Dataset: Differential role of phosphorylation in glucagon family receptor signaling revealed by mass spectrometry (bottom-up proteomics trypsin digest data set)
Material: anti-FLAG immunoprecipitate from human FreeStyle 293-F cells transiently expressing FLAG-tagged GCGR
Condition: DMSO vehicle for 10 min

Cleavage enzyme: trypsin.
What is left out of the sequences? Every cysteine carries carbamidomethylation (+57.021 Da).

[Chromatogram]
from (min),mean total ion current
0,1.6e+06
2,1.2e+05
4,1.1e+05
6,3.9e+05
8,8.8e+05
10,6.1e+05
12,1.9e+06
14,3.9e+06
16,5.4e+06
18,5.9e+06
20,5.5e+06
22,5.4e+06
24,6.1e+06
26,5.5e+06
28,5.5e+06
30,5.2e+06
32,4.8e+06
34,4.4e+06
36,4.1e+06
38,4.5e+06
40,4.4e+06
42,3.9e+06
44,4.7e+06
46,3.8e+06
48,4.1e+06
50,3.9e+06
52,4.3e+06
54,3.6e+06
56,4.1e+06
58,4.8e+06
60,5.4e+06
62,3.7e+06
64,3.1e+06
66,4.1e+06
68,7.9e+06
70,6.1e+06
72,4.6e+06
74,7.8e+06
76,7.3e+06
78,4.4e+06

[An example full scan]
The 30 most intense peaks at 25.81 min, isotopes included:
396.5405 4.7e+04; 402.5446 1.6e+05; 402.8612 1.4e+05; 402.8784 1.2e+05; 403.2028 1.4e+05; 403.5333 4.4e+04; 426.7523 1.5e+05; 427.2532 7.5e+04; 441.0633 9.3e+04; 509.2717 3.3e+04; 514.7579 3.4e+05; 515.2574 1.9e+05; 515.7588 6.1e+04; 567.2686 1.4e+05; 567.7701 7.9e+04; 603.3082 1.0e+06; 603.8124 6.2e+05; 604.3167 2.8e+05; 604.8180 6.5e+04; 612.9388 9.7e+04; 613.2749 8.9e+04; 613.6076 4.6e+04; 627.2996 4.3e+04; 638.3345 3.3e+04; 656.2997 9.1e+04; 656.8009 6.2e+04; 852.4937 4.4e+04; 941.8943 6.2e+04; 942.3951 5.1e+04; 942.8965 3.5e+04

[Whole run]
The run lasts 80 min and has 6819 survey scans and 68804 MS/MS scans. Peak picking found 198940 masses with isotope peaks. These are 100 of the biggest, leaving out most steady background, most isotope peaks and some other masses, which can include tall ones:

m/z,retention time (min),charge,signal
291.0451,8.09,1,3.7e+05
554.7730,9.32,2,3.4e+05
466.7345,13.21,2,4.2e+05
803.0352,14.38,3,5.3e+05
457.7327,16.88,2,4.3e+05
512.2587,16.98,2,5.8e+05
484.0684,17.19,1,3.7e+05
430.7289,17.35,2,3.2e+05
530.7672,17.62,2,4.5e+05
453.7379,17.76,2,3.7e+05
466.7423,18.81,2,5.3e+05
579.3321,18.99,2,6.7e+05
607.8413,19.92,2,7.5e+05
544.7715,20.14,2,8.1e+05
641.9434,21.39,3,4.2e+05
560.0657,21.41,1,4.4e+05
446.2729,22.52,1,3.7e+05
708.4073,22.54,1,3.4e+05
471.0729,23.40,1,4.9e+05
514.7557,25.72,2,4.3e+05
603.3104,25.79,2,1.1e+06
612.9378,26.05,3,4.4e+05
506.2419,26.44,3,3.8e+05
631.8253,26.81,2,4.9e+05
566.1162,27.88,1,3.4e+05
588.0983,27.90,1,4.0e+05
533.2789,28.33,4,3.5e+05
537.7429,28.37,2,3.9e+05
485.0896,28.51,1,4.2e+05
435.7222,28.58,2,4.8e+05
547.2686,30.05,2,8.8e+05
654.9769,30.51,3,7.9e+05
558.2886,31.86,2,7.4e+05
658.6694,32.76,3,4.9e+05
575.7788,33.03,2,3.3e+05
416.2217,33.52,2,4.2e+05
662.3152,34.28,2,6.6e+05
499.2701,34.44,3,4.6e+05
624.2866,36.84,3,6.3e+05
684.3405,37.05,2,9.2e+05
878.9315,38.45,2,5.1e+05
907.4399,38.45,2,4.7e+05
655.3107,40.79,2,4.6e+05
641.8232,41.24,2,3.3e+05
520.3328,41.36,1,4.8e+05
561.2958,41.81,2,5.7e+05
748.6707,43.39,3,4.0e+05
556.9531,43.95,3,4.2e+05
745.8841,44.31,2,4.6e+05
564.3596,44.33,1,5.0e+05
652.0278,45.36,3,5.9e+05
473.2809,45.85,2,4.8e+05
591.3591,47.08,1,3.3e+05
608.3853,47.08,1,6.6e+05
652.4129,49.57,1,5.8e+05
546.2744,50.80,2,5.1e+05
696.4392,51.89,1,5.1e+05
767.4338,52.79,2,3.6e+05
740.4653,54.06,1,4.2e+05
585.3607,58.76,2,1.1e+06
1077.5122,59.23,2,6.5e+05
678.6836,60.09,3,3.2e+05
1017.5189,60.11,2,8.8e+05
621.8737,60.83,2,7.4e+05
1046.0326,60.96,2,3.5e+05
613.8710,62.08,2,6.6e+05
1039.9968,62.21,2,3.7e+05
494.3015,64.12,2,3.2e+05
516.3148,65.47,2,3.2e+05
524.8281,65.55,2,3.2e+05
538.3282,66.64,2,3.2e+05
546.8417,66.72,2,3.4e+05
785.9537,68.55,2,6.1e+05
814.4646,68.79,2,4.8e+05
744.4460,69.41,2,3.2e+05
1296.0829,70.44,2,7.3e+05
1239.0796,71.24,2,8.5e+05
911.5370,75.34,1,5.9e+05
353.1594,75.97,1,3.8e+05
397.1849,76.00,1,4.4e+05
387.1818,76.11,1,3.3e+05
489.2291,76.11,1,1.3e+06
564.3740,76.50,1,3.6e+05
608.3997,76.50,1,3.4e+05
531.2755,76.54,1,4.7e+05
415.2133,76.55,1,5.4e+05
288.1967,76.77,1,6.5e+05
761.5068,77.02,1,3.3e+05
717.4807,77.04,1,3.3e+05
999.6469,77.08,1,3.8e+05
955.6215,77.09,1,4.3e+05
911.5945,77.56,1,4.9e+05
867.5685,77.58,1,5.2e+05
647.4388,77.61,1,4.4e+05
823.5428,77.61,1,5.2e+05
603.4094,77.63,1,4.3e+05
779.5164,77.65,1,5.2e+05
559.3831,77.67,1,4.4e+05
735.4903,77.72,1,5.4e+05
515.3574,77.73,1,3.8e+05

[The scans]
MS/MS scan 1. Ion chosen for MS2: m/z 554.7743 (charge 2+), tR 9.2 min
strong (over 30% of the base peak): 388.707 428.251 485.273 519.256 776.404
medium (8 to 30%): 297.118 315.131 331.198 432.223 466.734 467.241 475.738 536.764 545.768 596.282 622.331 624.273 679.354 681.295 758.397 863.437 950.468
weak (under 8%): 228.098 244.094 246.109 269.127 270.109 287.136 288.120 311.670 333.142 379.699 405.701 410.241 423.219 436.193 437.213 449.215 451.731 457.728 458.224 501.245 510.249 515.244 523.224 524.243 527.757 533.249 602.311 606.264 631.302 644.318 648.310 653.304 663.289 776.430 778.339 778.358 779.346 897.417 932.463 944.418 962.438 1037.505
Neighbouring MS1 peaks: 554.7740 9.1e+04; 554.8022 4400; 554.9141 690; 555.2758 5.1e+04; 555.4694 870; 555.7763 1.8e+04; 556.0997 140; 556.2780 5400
Hits:
1) ASSSPGHGPPSK (confidence 0.99)
Source protein: Glucagon receptor (GCGR, P47871)
Peak annotations: 331.198 = y3, 428.251 = y4, 485.273 = y5, 622.331 = y6, 311.670 = y6^2, 679.354 = y7, 776.404 = y8, 388.707 = y8^2, 863.437 = y9, 432.223 = y9^2, 950.468 = y10, 475.738 = y10^2, 1037.505 = y11, 519.256 = y11^2, 246.109 = b3, 333.142 = b4, 624.273 = b7, 681.295 = b8, 962.438 = b11, 410.241 = y4-H2O, 758.397 = y8-H2O, 379.699 = y8-H2O^2, 423.219 = y9-H2O^2, 932.463 = y10-H2O, 466.734 = y10-H2O^2, 510.249 = y11-H2O^2, 228.098 = b3-H2O, 315.131 = b4-H2O, 606.264 = b7-H2O, 663.289 = b8-H2O, 944.418 = b11-H2O, 596.282 = a7, 653.304 = a8, 545.768 = p-H2O^2

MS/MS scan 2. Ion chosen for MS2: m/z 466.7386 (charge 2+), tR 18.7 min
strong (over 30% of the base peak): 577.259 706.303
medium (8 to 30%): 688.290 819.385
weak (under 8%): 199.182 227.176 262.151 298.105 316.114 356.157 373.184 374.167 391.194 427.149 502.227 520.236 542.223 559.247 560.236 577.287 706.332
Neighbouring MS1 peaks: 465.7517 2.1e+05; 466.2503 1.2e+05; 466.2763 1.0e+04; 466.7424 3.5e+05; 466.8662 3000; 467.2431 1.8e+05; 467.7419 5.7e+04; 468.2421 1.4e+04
Hits:
1) LLEGEESR (confidence 0.99)
Source protein: Vimentin (VIM, P08670) (or a close relative)
Peak annotations: 262.151 = y2, 391.194 = y3, 520.236 = y4, 577.259 = y5, 706.303 = y6, 819.385 = y7, 227.176 = b2, 373.184 = y3-H2O, 374.167 = y3-NH3, 502.227 = y4-H2O, 559.247 = y5-H2O, 560.236 = y5-NH3, 688.290 = y6-H2O, 199.182 = a2, 298.105 = internal EGE-H2O, 316.114 = internal EGE

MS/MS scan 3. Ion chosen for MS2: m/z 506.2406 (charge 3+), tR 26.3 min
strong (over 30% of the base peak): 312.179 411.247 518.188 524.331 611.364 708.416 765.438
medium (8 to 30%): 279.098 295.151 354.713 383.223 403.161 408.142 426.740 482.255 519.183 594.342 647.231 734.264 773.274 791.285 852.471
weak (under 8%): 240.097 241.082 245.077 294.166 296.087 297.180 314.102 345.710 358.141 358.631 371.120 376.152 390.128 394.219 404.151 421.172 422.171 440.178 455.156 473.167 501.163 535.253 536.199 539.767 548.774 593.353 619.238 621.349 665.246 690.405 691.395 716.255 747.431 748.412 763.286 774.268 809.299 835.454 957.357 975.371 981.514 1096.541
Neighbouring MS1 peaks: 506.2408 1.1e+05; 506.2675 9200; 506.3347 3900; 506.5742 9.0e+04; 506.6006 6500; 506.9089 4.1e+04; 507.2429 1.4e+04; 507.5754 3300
Hits:
1) QEYDESGPSIVHR (confidence 0.99)
Source protein: Actin, cytoplasmic 1 (ACTB, P60709) (or a close relative)
Peak annotations: 312.179 = y2, 411.247 = y3, 524.331 = y4, 611.364 = y5, 708.416 = y6, 354.713 = y6^2, 765.438 = y7, 383.223 = y7^2, 852.471 = y8, 426.740 = y8^2, 981.514 = y9, 1096.541 = y10, 548.774 = y10^2, 421.172 = b3, 536.199 = b4, 665.246 = b5, 809.299 = b7, 294.166 = y2-H2O, 295.151 = y2-NH3, 394.219 = y3-NH3, 593.353 = y5-H2O, 594.342 = y5-NH3, 297.180 = y5-H2O^2, 690.405 = y6-H2O, 691.395 = y6-NH3, 345.710 = y6-H2O^2, 747.431 = y7-H2O, 748.412 = y7-NH3, 482.255 = y9-H2O^2, 539.767 = y10-H2O^2, 240.097 = b2-H2O, 241.082 = b2-NH3, 403.161 = b3-H2O, 518.188 = b4-H2O, 647.231 = b5-H2O, 734.264 = b6-H2O, 791.285 = b7-H2O, 975.371 = b9-H2O, 245.077 = internal DE, 279.098 = internal YD, 390.128 = internal EYD-H2O, 408.142 = internal EYD

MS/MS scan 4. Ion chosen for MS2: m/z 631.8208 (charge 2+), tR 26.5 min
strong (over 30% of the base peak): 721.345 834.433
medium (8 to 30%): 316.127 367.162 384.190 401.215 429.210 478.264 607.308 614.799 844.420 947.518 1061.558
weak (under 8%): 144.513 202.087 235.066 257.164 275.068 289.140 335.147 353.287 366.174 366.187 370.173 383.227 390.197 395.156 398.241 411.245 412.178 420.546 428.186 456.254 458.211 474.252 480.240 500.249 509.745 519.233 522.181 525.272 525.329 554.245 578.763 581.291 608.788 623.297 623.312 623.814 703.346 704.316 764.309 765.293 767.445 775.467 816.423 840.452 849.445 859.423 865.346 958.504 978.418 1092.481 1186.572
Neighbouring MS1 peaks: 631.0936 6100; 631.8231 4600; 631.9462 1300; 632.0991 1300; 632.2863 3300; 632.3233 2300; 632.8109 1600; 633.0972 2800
Hits:
1) SNNIINETTTR (confidence 0.99)
Source protein: Structural maintenance of chromosomes protein 4 (SMC4, Q9NTJ3)
Peak annotations: 478.264 = y4, 607.308 = y5, 721.345 = y6, 834.433 = y7, 947.518 = y8, 1061.558 = y9, 316.127 = b3, 429.210 = b4, 703.346 = y6-H2O, 704.316 = y6-NH3, 816.423 = y7-H2O, 412.178 = b4-NH3, 525.272 = b5-NH3, 401.215 = a4, 623.312 = p-NH3^2

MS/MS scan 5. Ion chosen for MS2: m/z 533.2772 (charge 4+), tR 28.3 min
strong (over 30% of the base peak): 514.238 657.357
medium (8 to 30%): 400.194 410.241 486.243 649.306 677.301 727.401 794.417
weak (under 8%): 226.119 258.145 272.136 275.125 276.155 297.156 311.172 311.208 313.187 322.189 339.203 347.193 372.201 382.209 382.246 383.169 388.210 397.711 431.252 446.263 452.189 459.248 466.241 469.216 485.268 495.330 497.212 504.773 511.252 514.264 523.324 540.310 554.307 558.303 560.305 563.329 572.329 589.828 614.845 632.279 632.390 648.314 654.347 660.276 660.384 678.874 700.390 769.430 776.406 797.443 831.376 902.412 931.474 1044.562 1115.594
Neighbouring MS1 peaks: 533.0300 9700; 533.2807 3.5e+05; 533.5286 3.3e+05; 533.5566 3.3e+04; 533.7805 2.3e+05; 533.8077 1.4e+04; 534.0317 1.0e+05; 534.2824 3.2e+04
Hits:
1) RDQNYPGAIAIHHPNVAEK (confidence 0.99)
Source protein: Protease 1 (P15636, Achromobacter lyticus), a common contaminant
Peak annotations: 276.155 = y2, 347.193 = y3, 446.263 = y4, 560.305 = y5, 657.357 = y6, 794.417 = y7, 397.711 = y7^2, 931.474 = y8, 466.241 = y8^2, 1044.562 = y9, 1115.594 = y10, 558.303 = y10^2, 614.845 = y11^2, 678.874 = y13^2, 727.401 = y14^2, 485.268 = y14^3, 272.136 = b2, 400.194 = b3, 514.238 = b4, 677.301 = b5, 831.376 = b7, 902.412 = b8, 258.145 = y2-H2O, 776.406 = y7-H2O, 383.169 = b3-NH3, 497.212 = b4-NH3, 660.276 = b5-NH3, 372.201 = a3, 486.243 = a4, 649.306 = a5, 226.119 = internal PGA, 275.125 = internal HH, 311.172 = internal PNV, 313.187 = internal GAIA, 322.189 = internal AIH, 339.203 = internal PGAI, 382.209 = internal PNVA, 388.210 = internal IHH, 410.241 = internal PGAIA, 459.248 = internal AIHH, 511.252 = internal PNVAE, 523.324 = internal PGAIAI

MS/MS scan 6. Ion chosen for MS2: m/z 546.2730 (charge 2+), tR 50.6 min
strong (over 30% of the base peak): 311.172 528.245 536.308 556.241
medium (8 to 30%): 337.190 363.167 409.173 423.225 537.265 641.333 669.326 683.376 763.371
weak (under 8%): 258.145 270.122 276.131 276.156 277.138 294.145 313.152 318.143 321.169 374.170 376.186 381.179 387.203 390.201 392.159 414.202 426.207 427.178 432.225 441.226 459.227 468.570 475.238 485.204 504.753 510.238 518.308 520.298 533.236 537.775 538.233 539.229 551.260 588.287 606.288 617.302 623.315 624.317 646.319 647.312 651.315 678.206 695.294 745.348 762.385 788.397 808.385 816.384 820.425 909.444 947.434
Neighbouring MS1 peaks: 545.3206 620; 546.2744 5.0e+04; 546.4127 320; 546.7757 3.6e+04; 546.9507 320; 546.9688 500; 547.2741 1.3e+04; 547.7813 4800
Hits:
1) SPEQNLFEK (confidence 0.70)
Source protein: Pannexin-2 (PANX2, Q96RD6), if the peptide is right
Peak annotations: 276.156 = y2, 423.225 = y3, 536.308 = y4, 556.241 = b5, 669.326 = b6, 816.384 = b7, 258.145 = y2-H2O, 538.233 = b5-H2O, 651.315 = b6-H2O, 528.245 = a5, 788.397 = a7, 537.265 = p-H2O^2, 390.201 = internal LFE

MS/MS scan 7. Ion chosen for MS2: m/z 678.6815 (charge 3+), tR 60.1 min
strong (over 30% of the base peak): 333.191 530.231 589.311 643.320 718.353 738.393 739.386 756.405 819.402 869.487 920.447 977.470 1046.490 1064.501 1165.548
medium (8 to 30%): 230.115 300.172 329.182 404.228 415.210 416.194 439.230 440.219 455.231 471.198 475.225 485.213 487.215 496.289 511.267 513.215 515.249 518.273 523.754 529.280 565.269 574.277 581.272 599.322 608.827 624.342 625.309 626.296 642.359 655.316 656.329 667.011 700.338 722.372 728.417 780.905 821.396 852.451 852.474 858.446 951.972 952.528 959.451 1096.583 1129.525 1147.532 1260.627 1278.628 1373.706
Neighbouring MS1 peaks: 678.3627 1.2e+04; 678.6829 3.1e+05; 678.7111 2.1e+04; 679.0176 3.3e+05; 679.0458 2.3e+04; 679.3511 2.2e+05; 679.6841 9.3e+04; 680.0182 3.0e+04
Hits:
1) INTQWLLTSGTTEANAWK (confidence 0.99)
Source protein: Streptavidin (P22629, Streptomyces avidinii), a common contaminant
Peak annotations: 333.191 = y2, 404.228 = y3, 518.273 = y4, 589.311 = y5, 718.353 = y6, 819.402 = y7, 920.447 = y8, 977.470 = y9, 1064.501 = y10, 1165.548 = y11, 1278.628 = y12, 329.182 = b3, 643.320 = b5, 756.405 = b6, 869.487 = b7, 700.338 = y6-H2O, 959.451 = y9-H2O, 1046.490 = y10-H2O, 523.754 = y10-H2O^2, 1147.532 = y11-H2O, 574.277 = y11-H2O^2, 1260.627 = y12-H2O, 1373.706 = y13-H2O, 951.972 = y17-H2O^2, 439.230 = b4-H2O, 440.219 = b4-NH3, 625.309 = b5-H2O, 626.296 = b5-NH3, 738.393 = b6-H2O, 952.528 = b8-H2O, 1096.583 = b10-H2O, 230.115 = internal TQ, 300.172 = internal WL, 416.194 = internal TQW, 529.280 = internal TQWL

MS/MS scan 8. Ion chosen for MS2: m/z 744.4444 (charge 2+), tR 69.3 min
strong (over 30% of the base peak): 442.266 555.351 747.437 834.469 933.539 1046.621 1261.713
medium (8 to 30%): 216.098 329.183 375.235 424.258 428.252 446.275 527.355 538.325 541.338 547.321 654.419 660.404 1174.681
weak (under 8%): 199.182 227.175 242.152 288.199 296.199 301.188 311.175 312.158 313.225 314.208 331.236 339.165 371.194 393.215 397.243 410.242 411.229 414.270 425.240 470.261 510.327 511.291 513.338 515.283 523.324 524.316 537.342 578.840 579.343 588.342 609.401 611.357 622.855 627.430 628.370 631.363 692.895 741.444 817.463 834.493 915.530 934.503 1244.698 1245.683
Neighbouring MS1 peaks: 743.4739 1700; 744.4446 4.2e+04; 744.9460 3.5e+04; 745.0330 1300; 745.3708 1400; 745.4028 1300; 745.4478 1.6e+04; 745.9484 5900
Hits:
1) LISQIVSSITASLR (confidence 0.99)
Source protein: Tubulin alpha-1B chain (TUBA1B, P68363) (or a close relative)
Peak annotations: 375.235 = y3, 446.275 = y4, 547.321 = y5, 660.404 = y6, 747.437 = y7, 834.469 = y8, 933.539 = y9, 1046.621 = y10, 1174.681 = y11, 1261.713 = y12, 631.363 = y12^2, 227.175 = b2, 314.208 = b3, 442.266 = b4, 555.351 = b5, 654.419 = b6, 741.444 = b7, 915.530 = y9-H2O, 578.840 = y11-H2O^2, 296.199 = b3-H2O, 424.258 = b4-H2O, 425.240 = b4-NH3, 537.342 = b5-H2O, 538.325 = b5-NH3, 199.182 = a2, 414.270 = a4, 527.355 = a5, 216.098 = internal SQ, 242.152 = internal QI, 329.183 = internal ISQ, 428.252 = internal SQIV, 579.343 = y11-H2O^2 isotope

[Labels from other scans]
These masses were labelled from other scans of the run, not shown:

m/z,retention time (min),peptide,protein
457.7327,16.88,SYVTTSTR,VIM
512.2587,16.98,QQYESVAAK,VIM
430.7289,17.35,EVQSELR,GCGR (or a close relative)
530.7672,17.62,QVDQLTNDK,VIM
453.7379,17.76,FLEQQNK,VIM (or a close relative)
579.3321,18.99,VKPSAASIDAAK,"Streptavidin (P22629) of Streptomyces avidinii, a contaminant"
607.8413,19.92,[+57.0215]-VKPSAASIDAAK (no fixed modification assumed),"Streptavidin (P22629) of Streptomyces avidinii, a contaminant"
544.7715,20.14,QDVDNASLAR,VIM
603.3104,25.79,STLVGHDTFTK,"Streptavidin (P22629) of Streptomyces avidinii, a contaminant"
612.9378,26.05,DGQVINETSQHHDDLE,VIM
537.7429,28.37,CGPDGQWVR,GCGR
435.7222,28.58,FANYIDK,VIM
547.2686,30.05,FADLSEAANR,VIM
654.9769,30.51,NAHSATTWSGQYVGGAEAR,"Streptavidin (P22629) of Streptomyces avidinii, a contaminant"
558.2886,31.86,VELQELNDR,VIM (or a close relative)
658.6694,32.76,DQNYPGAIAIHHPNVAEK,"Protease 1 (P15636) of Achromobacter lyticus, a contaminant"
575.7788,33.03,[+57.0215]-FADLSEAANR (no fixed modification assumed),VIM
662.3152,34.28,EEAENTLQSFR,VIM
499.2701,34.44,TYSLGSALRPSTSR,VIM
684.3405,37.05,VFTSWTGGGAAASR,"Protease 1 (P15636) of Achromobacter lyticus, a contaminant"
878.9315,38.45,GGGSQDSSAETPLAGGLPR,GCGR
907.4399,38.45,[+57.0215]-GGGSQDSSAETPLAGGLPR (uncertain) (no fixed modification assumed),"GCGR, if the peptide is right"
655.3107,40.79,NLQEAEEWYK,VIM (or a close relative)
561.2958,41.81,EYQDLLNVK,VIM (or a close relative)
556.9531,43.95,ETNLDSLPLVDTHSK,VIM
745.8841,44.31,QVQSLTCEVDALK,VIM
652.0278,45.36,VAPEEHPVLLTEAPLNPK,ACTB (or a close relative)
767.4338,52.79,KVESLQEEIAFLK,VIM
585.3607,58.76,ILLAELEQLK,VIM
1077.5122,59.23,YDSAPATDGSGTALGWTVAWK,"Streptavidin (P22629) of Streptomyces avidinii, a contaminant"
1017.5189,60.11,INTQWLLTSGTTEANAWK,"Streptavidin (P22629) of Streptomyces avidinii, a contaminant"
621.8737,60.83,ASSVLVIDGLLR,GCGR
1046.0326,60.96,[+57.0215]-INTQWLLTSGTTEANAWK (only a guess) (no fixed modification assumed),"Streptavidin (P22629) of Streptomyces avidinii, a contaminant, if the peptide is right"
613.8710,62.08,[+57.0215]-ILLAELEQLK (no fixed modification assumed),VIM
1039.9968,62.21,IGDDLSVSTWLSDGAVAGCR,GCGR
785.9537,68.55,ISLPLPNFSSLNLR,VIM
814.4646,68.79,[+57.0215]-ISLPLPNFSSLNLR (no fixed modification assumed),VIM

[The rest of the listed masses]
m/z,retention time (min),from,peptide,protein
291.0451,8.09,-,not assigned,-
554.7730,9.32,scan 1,ASSSPGHGPPSK,GCGR
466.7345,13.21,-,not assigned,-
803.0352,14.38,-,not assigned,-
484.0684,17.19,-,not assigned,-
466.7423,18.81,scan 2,LLEGEESR,VIM (or a close relative)
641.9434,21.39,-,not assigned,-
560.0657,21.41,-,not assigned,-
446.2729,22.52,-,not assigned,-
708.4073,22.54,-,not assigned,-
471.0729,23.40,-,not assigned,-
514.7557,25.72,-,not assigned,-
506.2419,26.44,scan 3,QEYDESGPSIVHR,ACTB (or a close relative)
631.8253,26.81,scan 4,SNNIINETTTR,SMC4
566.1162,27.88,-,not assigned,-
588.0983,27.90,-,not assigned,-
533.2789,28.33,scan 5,RDQNYPGAIAIHHPNVAEK,"Protease 1 (P15636) of Achromobacter lyticus, a contaminant"
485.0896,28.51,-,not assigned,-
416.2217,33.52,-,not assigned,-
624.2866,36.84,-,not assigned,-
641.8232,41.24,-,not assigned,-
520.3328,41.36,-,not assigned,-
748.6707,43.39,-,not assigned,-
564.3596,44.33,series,"likely a PEG-type polymer or detergent, in a series with steps of C2H4O",-
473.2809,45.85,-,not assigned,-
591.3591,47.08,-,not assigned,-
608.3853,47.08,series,"likely a PEG-type polymer or detergent, in a series with steps of C2H4O",-
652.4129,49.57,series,"likely a PEG-type polymer or detergent, in a series with steps of C2H4O",-
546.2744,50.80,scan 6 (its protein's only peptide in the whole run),SPEQNLFEK (uncertain),"PANX2, if the peptide is right (rests on one peptide)"
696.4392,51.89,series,"likely a PEG-type polymer or detergent, in a series with steps of C2H4O",-
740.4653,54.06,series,"likely a PEG-type polymer or detergent, in a series with steps of C2H4O",-
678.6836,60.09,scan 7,INTQWLLTSGTTEANAWK,"Streptavidin (P22629) of Streptomyces avidinii, a contaminant"
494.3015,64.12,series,"likely a PEG-type polymer or detergent, in a series with steps of C2H4O",-
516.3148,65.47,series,"likely a PEG-type polymer or detergent, in a series with steps of C2H4O",-
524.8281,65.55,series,"likely a PEG-type polymer or detergent, in a series with steps of C2H4O",-
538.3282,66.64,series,"likely a PEG-type polymer or detergent, in a series with steps of C2H4O",-
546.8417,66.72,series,"likely a PEG-type polymer or detergent, in a series with steps of C2H4O",-
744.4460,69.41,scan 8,LISQIVSSITASLR,TUBA1B (or a close relative)
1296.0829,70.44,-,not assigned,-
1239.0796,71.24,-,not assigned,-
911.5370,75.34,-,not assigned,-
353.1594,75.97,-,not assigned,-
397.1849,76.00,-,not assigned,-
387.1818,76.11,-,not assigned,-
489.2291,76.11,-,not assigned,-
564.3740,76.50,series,"likely a PEG-type polymer or detergent, in a series with steps of C2H4O",-
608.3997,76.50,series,"likely a PEG-type polymer or detergent, in a series with steps of C2H4O",-
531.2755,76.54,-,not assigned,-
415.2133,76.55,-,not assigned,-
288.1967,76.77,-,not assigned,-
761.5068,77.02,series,"likely a PEG-type polymer or detergent, in a series with steps of C2H4O",-
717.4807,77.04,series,"likely a PEG-type polymer or detergent, in a series with steps of C2H4O",-
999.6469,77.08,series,"likely a PEG-type polymer or detergent, in a series with steps of C2H4O",-
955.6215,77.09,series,"likely a PEG-type polymer or detergent, in a series with steps of C2H4O",-
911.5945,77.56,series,"likely a PEG-type polymer or detergent, in a series with steps of C2H4O",-
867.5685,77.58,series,"likely a PEG-type polymer or detergent, in a series with steps of C2H4O",-
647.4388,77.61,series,"likely a PEG-type polymer or detergent, in a series with steps of C2H4O",-
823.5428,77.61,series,"likely a PEG-type polymer or detergent, in a series with steps of C2H4O",-
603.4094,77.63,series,"likely a PEG-type polymer or detergent, in a series with steps of C2H4O",-
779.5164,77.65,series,"likely a PEG-type polymer or detergent, in a series with steps of C2H4O",-
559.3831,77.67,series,"likely a PEG-type polymer or detergent, in a series with steps of C2H4O",-
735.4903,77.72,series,"likely a PEG-type polymer or detergent, in a series with steps of C2H4O",-
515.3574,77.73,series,"likely a PEG-type polymer or detergent, in a series with steps of C2H4O",-

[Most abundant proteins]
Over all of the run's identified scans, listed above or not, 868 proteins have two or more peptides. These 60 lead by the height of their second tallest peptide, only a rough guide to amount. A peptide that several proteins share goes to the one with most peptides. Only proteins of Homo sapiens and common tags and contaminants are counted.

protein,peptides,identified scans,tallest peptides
"Vimentin (VIM, P08670)",84,752,1.1e+06 8.8e+05 8.1e+05
"Streptavidin (P22629, Streptomyces avidinii), a common contaminant",49,551,1.1e+06 8.8e+05 7.9e+05
"Protease 1 (P15636, Achromobacter lyticus), a common contaminant",43,359,9.2e+05 5.3e+05 4.9e+05
"Glucagon receptor (GCGR, P47871)",48,567,7.4e+05 5.1e+05 3.9e+05
"Actin, cytoplasmic 1 (ACTB, P60709)",43,355,5.9e+05 4.5e+05 4.1e+05
"Calmodulin-1 (CALM1, P0DP23)",9,83,3.1e+05 3.0e+05 2.1e+05
"Tubulin alpha-1A chain (TUBA1A, Q71U36) (or a close relative)",44,379,2.9e+05 2.8e+05 2.5e+05
"Myosin light polypeptide 6 (MYL6, P60660)",12,94,2.9e+05 2.5e+05 1.9e+05
"Histone H2AX (H2AX, P16104) (or a close relative)",12,52,2.0e+05 1.9e+05 1.2e+05
"Myosin-9 (MYH9, P35579)",148,948,2.3e+05 1.7e+05 1.6e+05
"Myosin regulatory light chain 12A (MYL12A, P19105) (or a close relative)",16,204,2.3e+05 1.7e+05 1.7e+05
"Tubulin beta chain (TUBB, P07437)",51,395,2.0e+05 1.6e+05 1.5e+05
"Tubulin alpha-1B chain (TUBA1B, P68363) (or a close relative)",3,36,3.2e+05 1.5e+05 2500
"Heat shock 70 kDa protein 1A (HSPA1A, P0DMV8)",58,298,1.6e+05 1.4e+05 1.4e+05
"Small ribosomal subunit protein eS19 (RPS19, P39019)",11,61,1.5e+05 1.3e+05 1.2e+05
"Small ribosomal subunit protein eS10 (RPS10, P46783)",17,140,3.1e+05 1.2e+05 6.2e+04
"Small ribosomal subunit protein uS13 (RPS18, P62269)",12,70,1.5e+05 1.2e+05 1.1e+05
"Histone H2B type 3-B (H2BC26, Q8N257) (or a close relative)",6,31,2.4e+05 1.1e+05 2.6e+04
"ADP/ATP translocase 2 (SLC25A5, P05141)",22,97,1.2e+05 1.0e+05 9.6e+04
"ATP synthase F(1) complex subunit alpha, mitochondrial (ATP5F1A, P25705)",37,146,9.3e+04 8.7e+04 8.0e+04
"Isoform 2 of Tropomyosin alpha-3 chain (TPM3, P06753-2)",12,44,9.5e+04 8.5e+04 4.4e+04
"Ubiquitin-ribosomal protein eS31 fusion protein (RPS27A, P62979)",9,38,9.2e+04 8.3e+04 6.4e+04
"Lipoamide acyltransferase component of branched-chain alpha-keto acid dehydrogenase complex, mitochondrial (DBT, P11182)",26,163,8.5e+04 8.2e+04 8.2e+04
"Elongation factor 1-alpha 1 (EEF1A1, P68104) (or a close relative)",23,100,8.4e+04 7.8e+04 7.3e+04
"E3 ubiquitin-protein ligase UBR4 (UBR4, Q5T4S7)",39,55,1.0e+05 7.7e+04 6500
"ATP synthase F(1) complex subunit beta, mitochondrial (ATP5F1B, P06576)",32,178,8.0e+04 7.3e+04 7.2e+04
"Heterogeneous nuclear ribonucleoproteins C1/C2 (HNRNPC, P07910)",13,58,7.8e+04 7.2e+04 4.4e+04
"Histone H1.2 (H1-2, P16403)",5,23,7.9e+04 6.7e+04 4.2e+04
"Small ribosomal subunit protein eS25 (RPS25, P62851)",4,21,7.4e+04 6.5e+04 5.9e+04
"Myosin light chain 6B (MYL6B, P14649)",13,44,3.6e+05 6.4e+04 1.7e+04
"Methylcrotonoyl-CoA carboxylase beta chain, mitochondrial (MCCC2, Q9HCC0)",49,230,6.6e+04 6.3e+04 5.7e+04
"Single-stranded DNA-binding protein, mitochondrial (SSBP1, Q04837)",11,55,6.2e+04 6.2e+04 4.7e+04
"ATP-dependent 6-phosphofructokinase, platelet type (PFKP, Q01813)",18,35,1.2e+05 5.9e+04 9300
"Protein transport protein Sec61 subunit alpha isoform 1 (SEC61A1, P61619)",14,46,6.0e+04 5.7e+04 3.6e+04
"Unconventional myosin-Id (MYO1D, O94832)",57,193,5.9e+04 5.5e+04 2.8e+04
"Large ribosomal subunit protein P2 (RPLP2, P05387)",8,43,9.0e+04 5.5e+04 4.2e+04
"Small ribosomal subunit protein eS7 (RPS7, P62081)",7,25,6.8e+04 5.4e+04 2.5e+04
"DNA-dependent protein kinase catalytic subunit (PRKDC, P78527)",155,338,2.5e+05 5.2e+04 2.4e+04
"Tropomyosin alpha-4 chain (TPM4, P67936)",17,71,1.1e+05 5.1e+04 4.3e+04
"Tubulin beta-2B chain (TUBB2B, Q9BVA1)",6,26,5.1e+04 4.6e+04 1.5e+04
"Dihydrolipoyllysine-residue acetyltransferase component of pyruvate dehydrogenase complex, mitochondrial (DLAT, P10515)",22,103,4.7e+04 4.4e+04 4.1e+04
"Keratin, type II cytoskeletal 8 (KRT8, P05787)",22,55,4.6e+04 4.4e+04 4.0e+04
"Small ribosomal subunit protein uS7 (RPS5, P46782)",11,37,8.2e+04 4.3e+04 2.7e+04
"Importin subunit beta-1 (KPNB1, Q14974)",46,121,7.2e+04 4.2e+04 3.6e+04
"Sarcoplasmic/endoplasmic reticulum calcium ATPase 2 (ATP2A2, P16615)",53,187,4.1e+04 4.0e+04 3.6e+04
"Acetyl-CoA carboxylase 1 (ACACA, Q13085)",72,182,5.9e+04 4.0e+04 2.0e+04
"Propionyl-CoA carboxylase beta chain, mitochondrial (PCCB, P05166)",27,122,5.9e+04 3.9e+04 3.8e+04
"Histone H2B type 1-D (H2BC5, P58876) (or a close relative)",2,6,4.7e+04 3.9e+04
"Keratin, type I cytoskeletal 18 (KRT18, P05783)",26,65,4.1e+04 3.8e+04 3.6e+04
"Enhancer of rudimentary homolog (ERH, P84090)",4,15,7.9e+04 3.8e+04 2.0e+04
"Isoform B of Solute carrier family 25 member 3 (SLC25A3, Q00325-2)",23,61,6.6e+04 3.7e+04 3.5e+04
"Barrier-to-autointegration factor (BANF1, O75531)",4,13,9.1e+04 3.7e+04 2.7e+04
"Large ribosomal subunit protein eL13 (RPL13, P26373)",7,25,4.2e+04 3.6e+04 2.1e+04
"Large ribosomal subunit protein uL29 (RPL35, P42766)",3,12,6.0e+04 3.6e+04 9800
"Myosin-10 (MYH10, P35580)",85,326,4.6e+04 3.4e+04 3.3e+04
"Alpha-internexin (INA, Q16352)",25,65,4.2e+04 3.4e+04 1.9e+04
"Small ribosomal subunit protein uS3 (RPS3, P23396)",19,57,3.8e+04 3.4e+04 3.1e+04
"Very-long-chain (3R)-3-hydroxyacyl-CoA dehydratase 3 (HACD3, Q9P035)",10,39,6.4e+04 3.4e+04 2.2e+04
"Small ribosomal subunit protein uS9 (RPS16, P62249)",9,25,4.0e+04 3.4e+04 2.1e+04
"Histone H4 (H4C1, P62805)",6,18,3.7e+04 3.4e+04 2.3e+04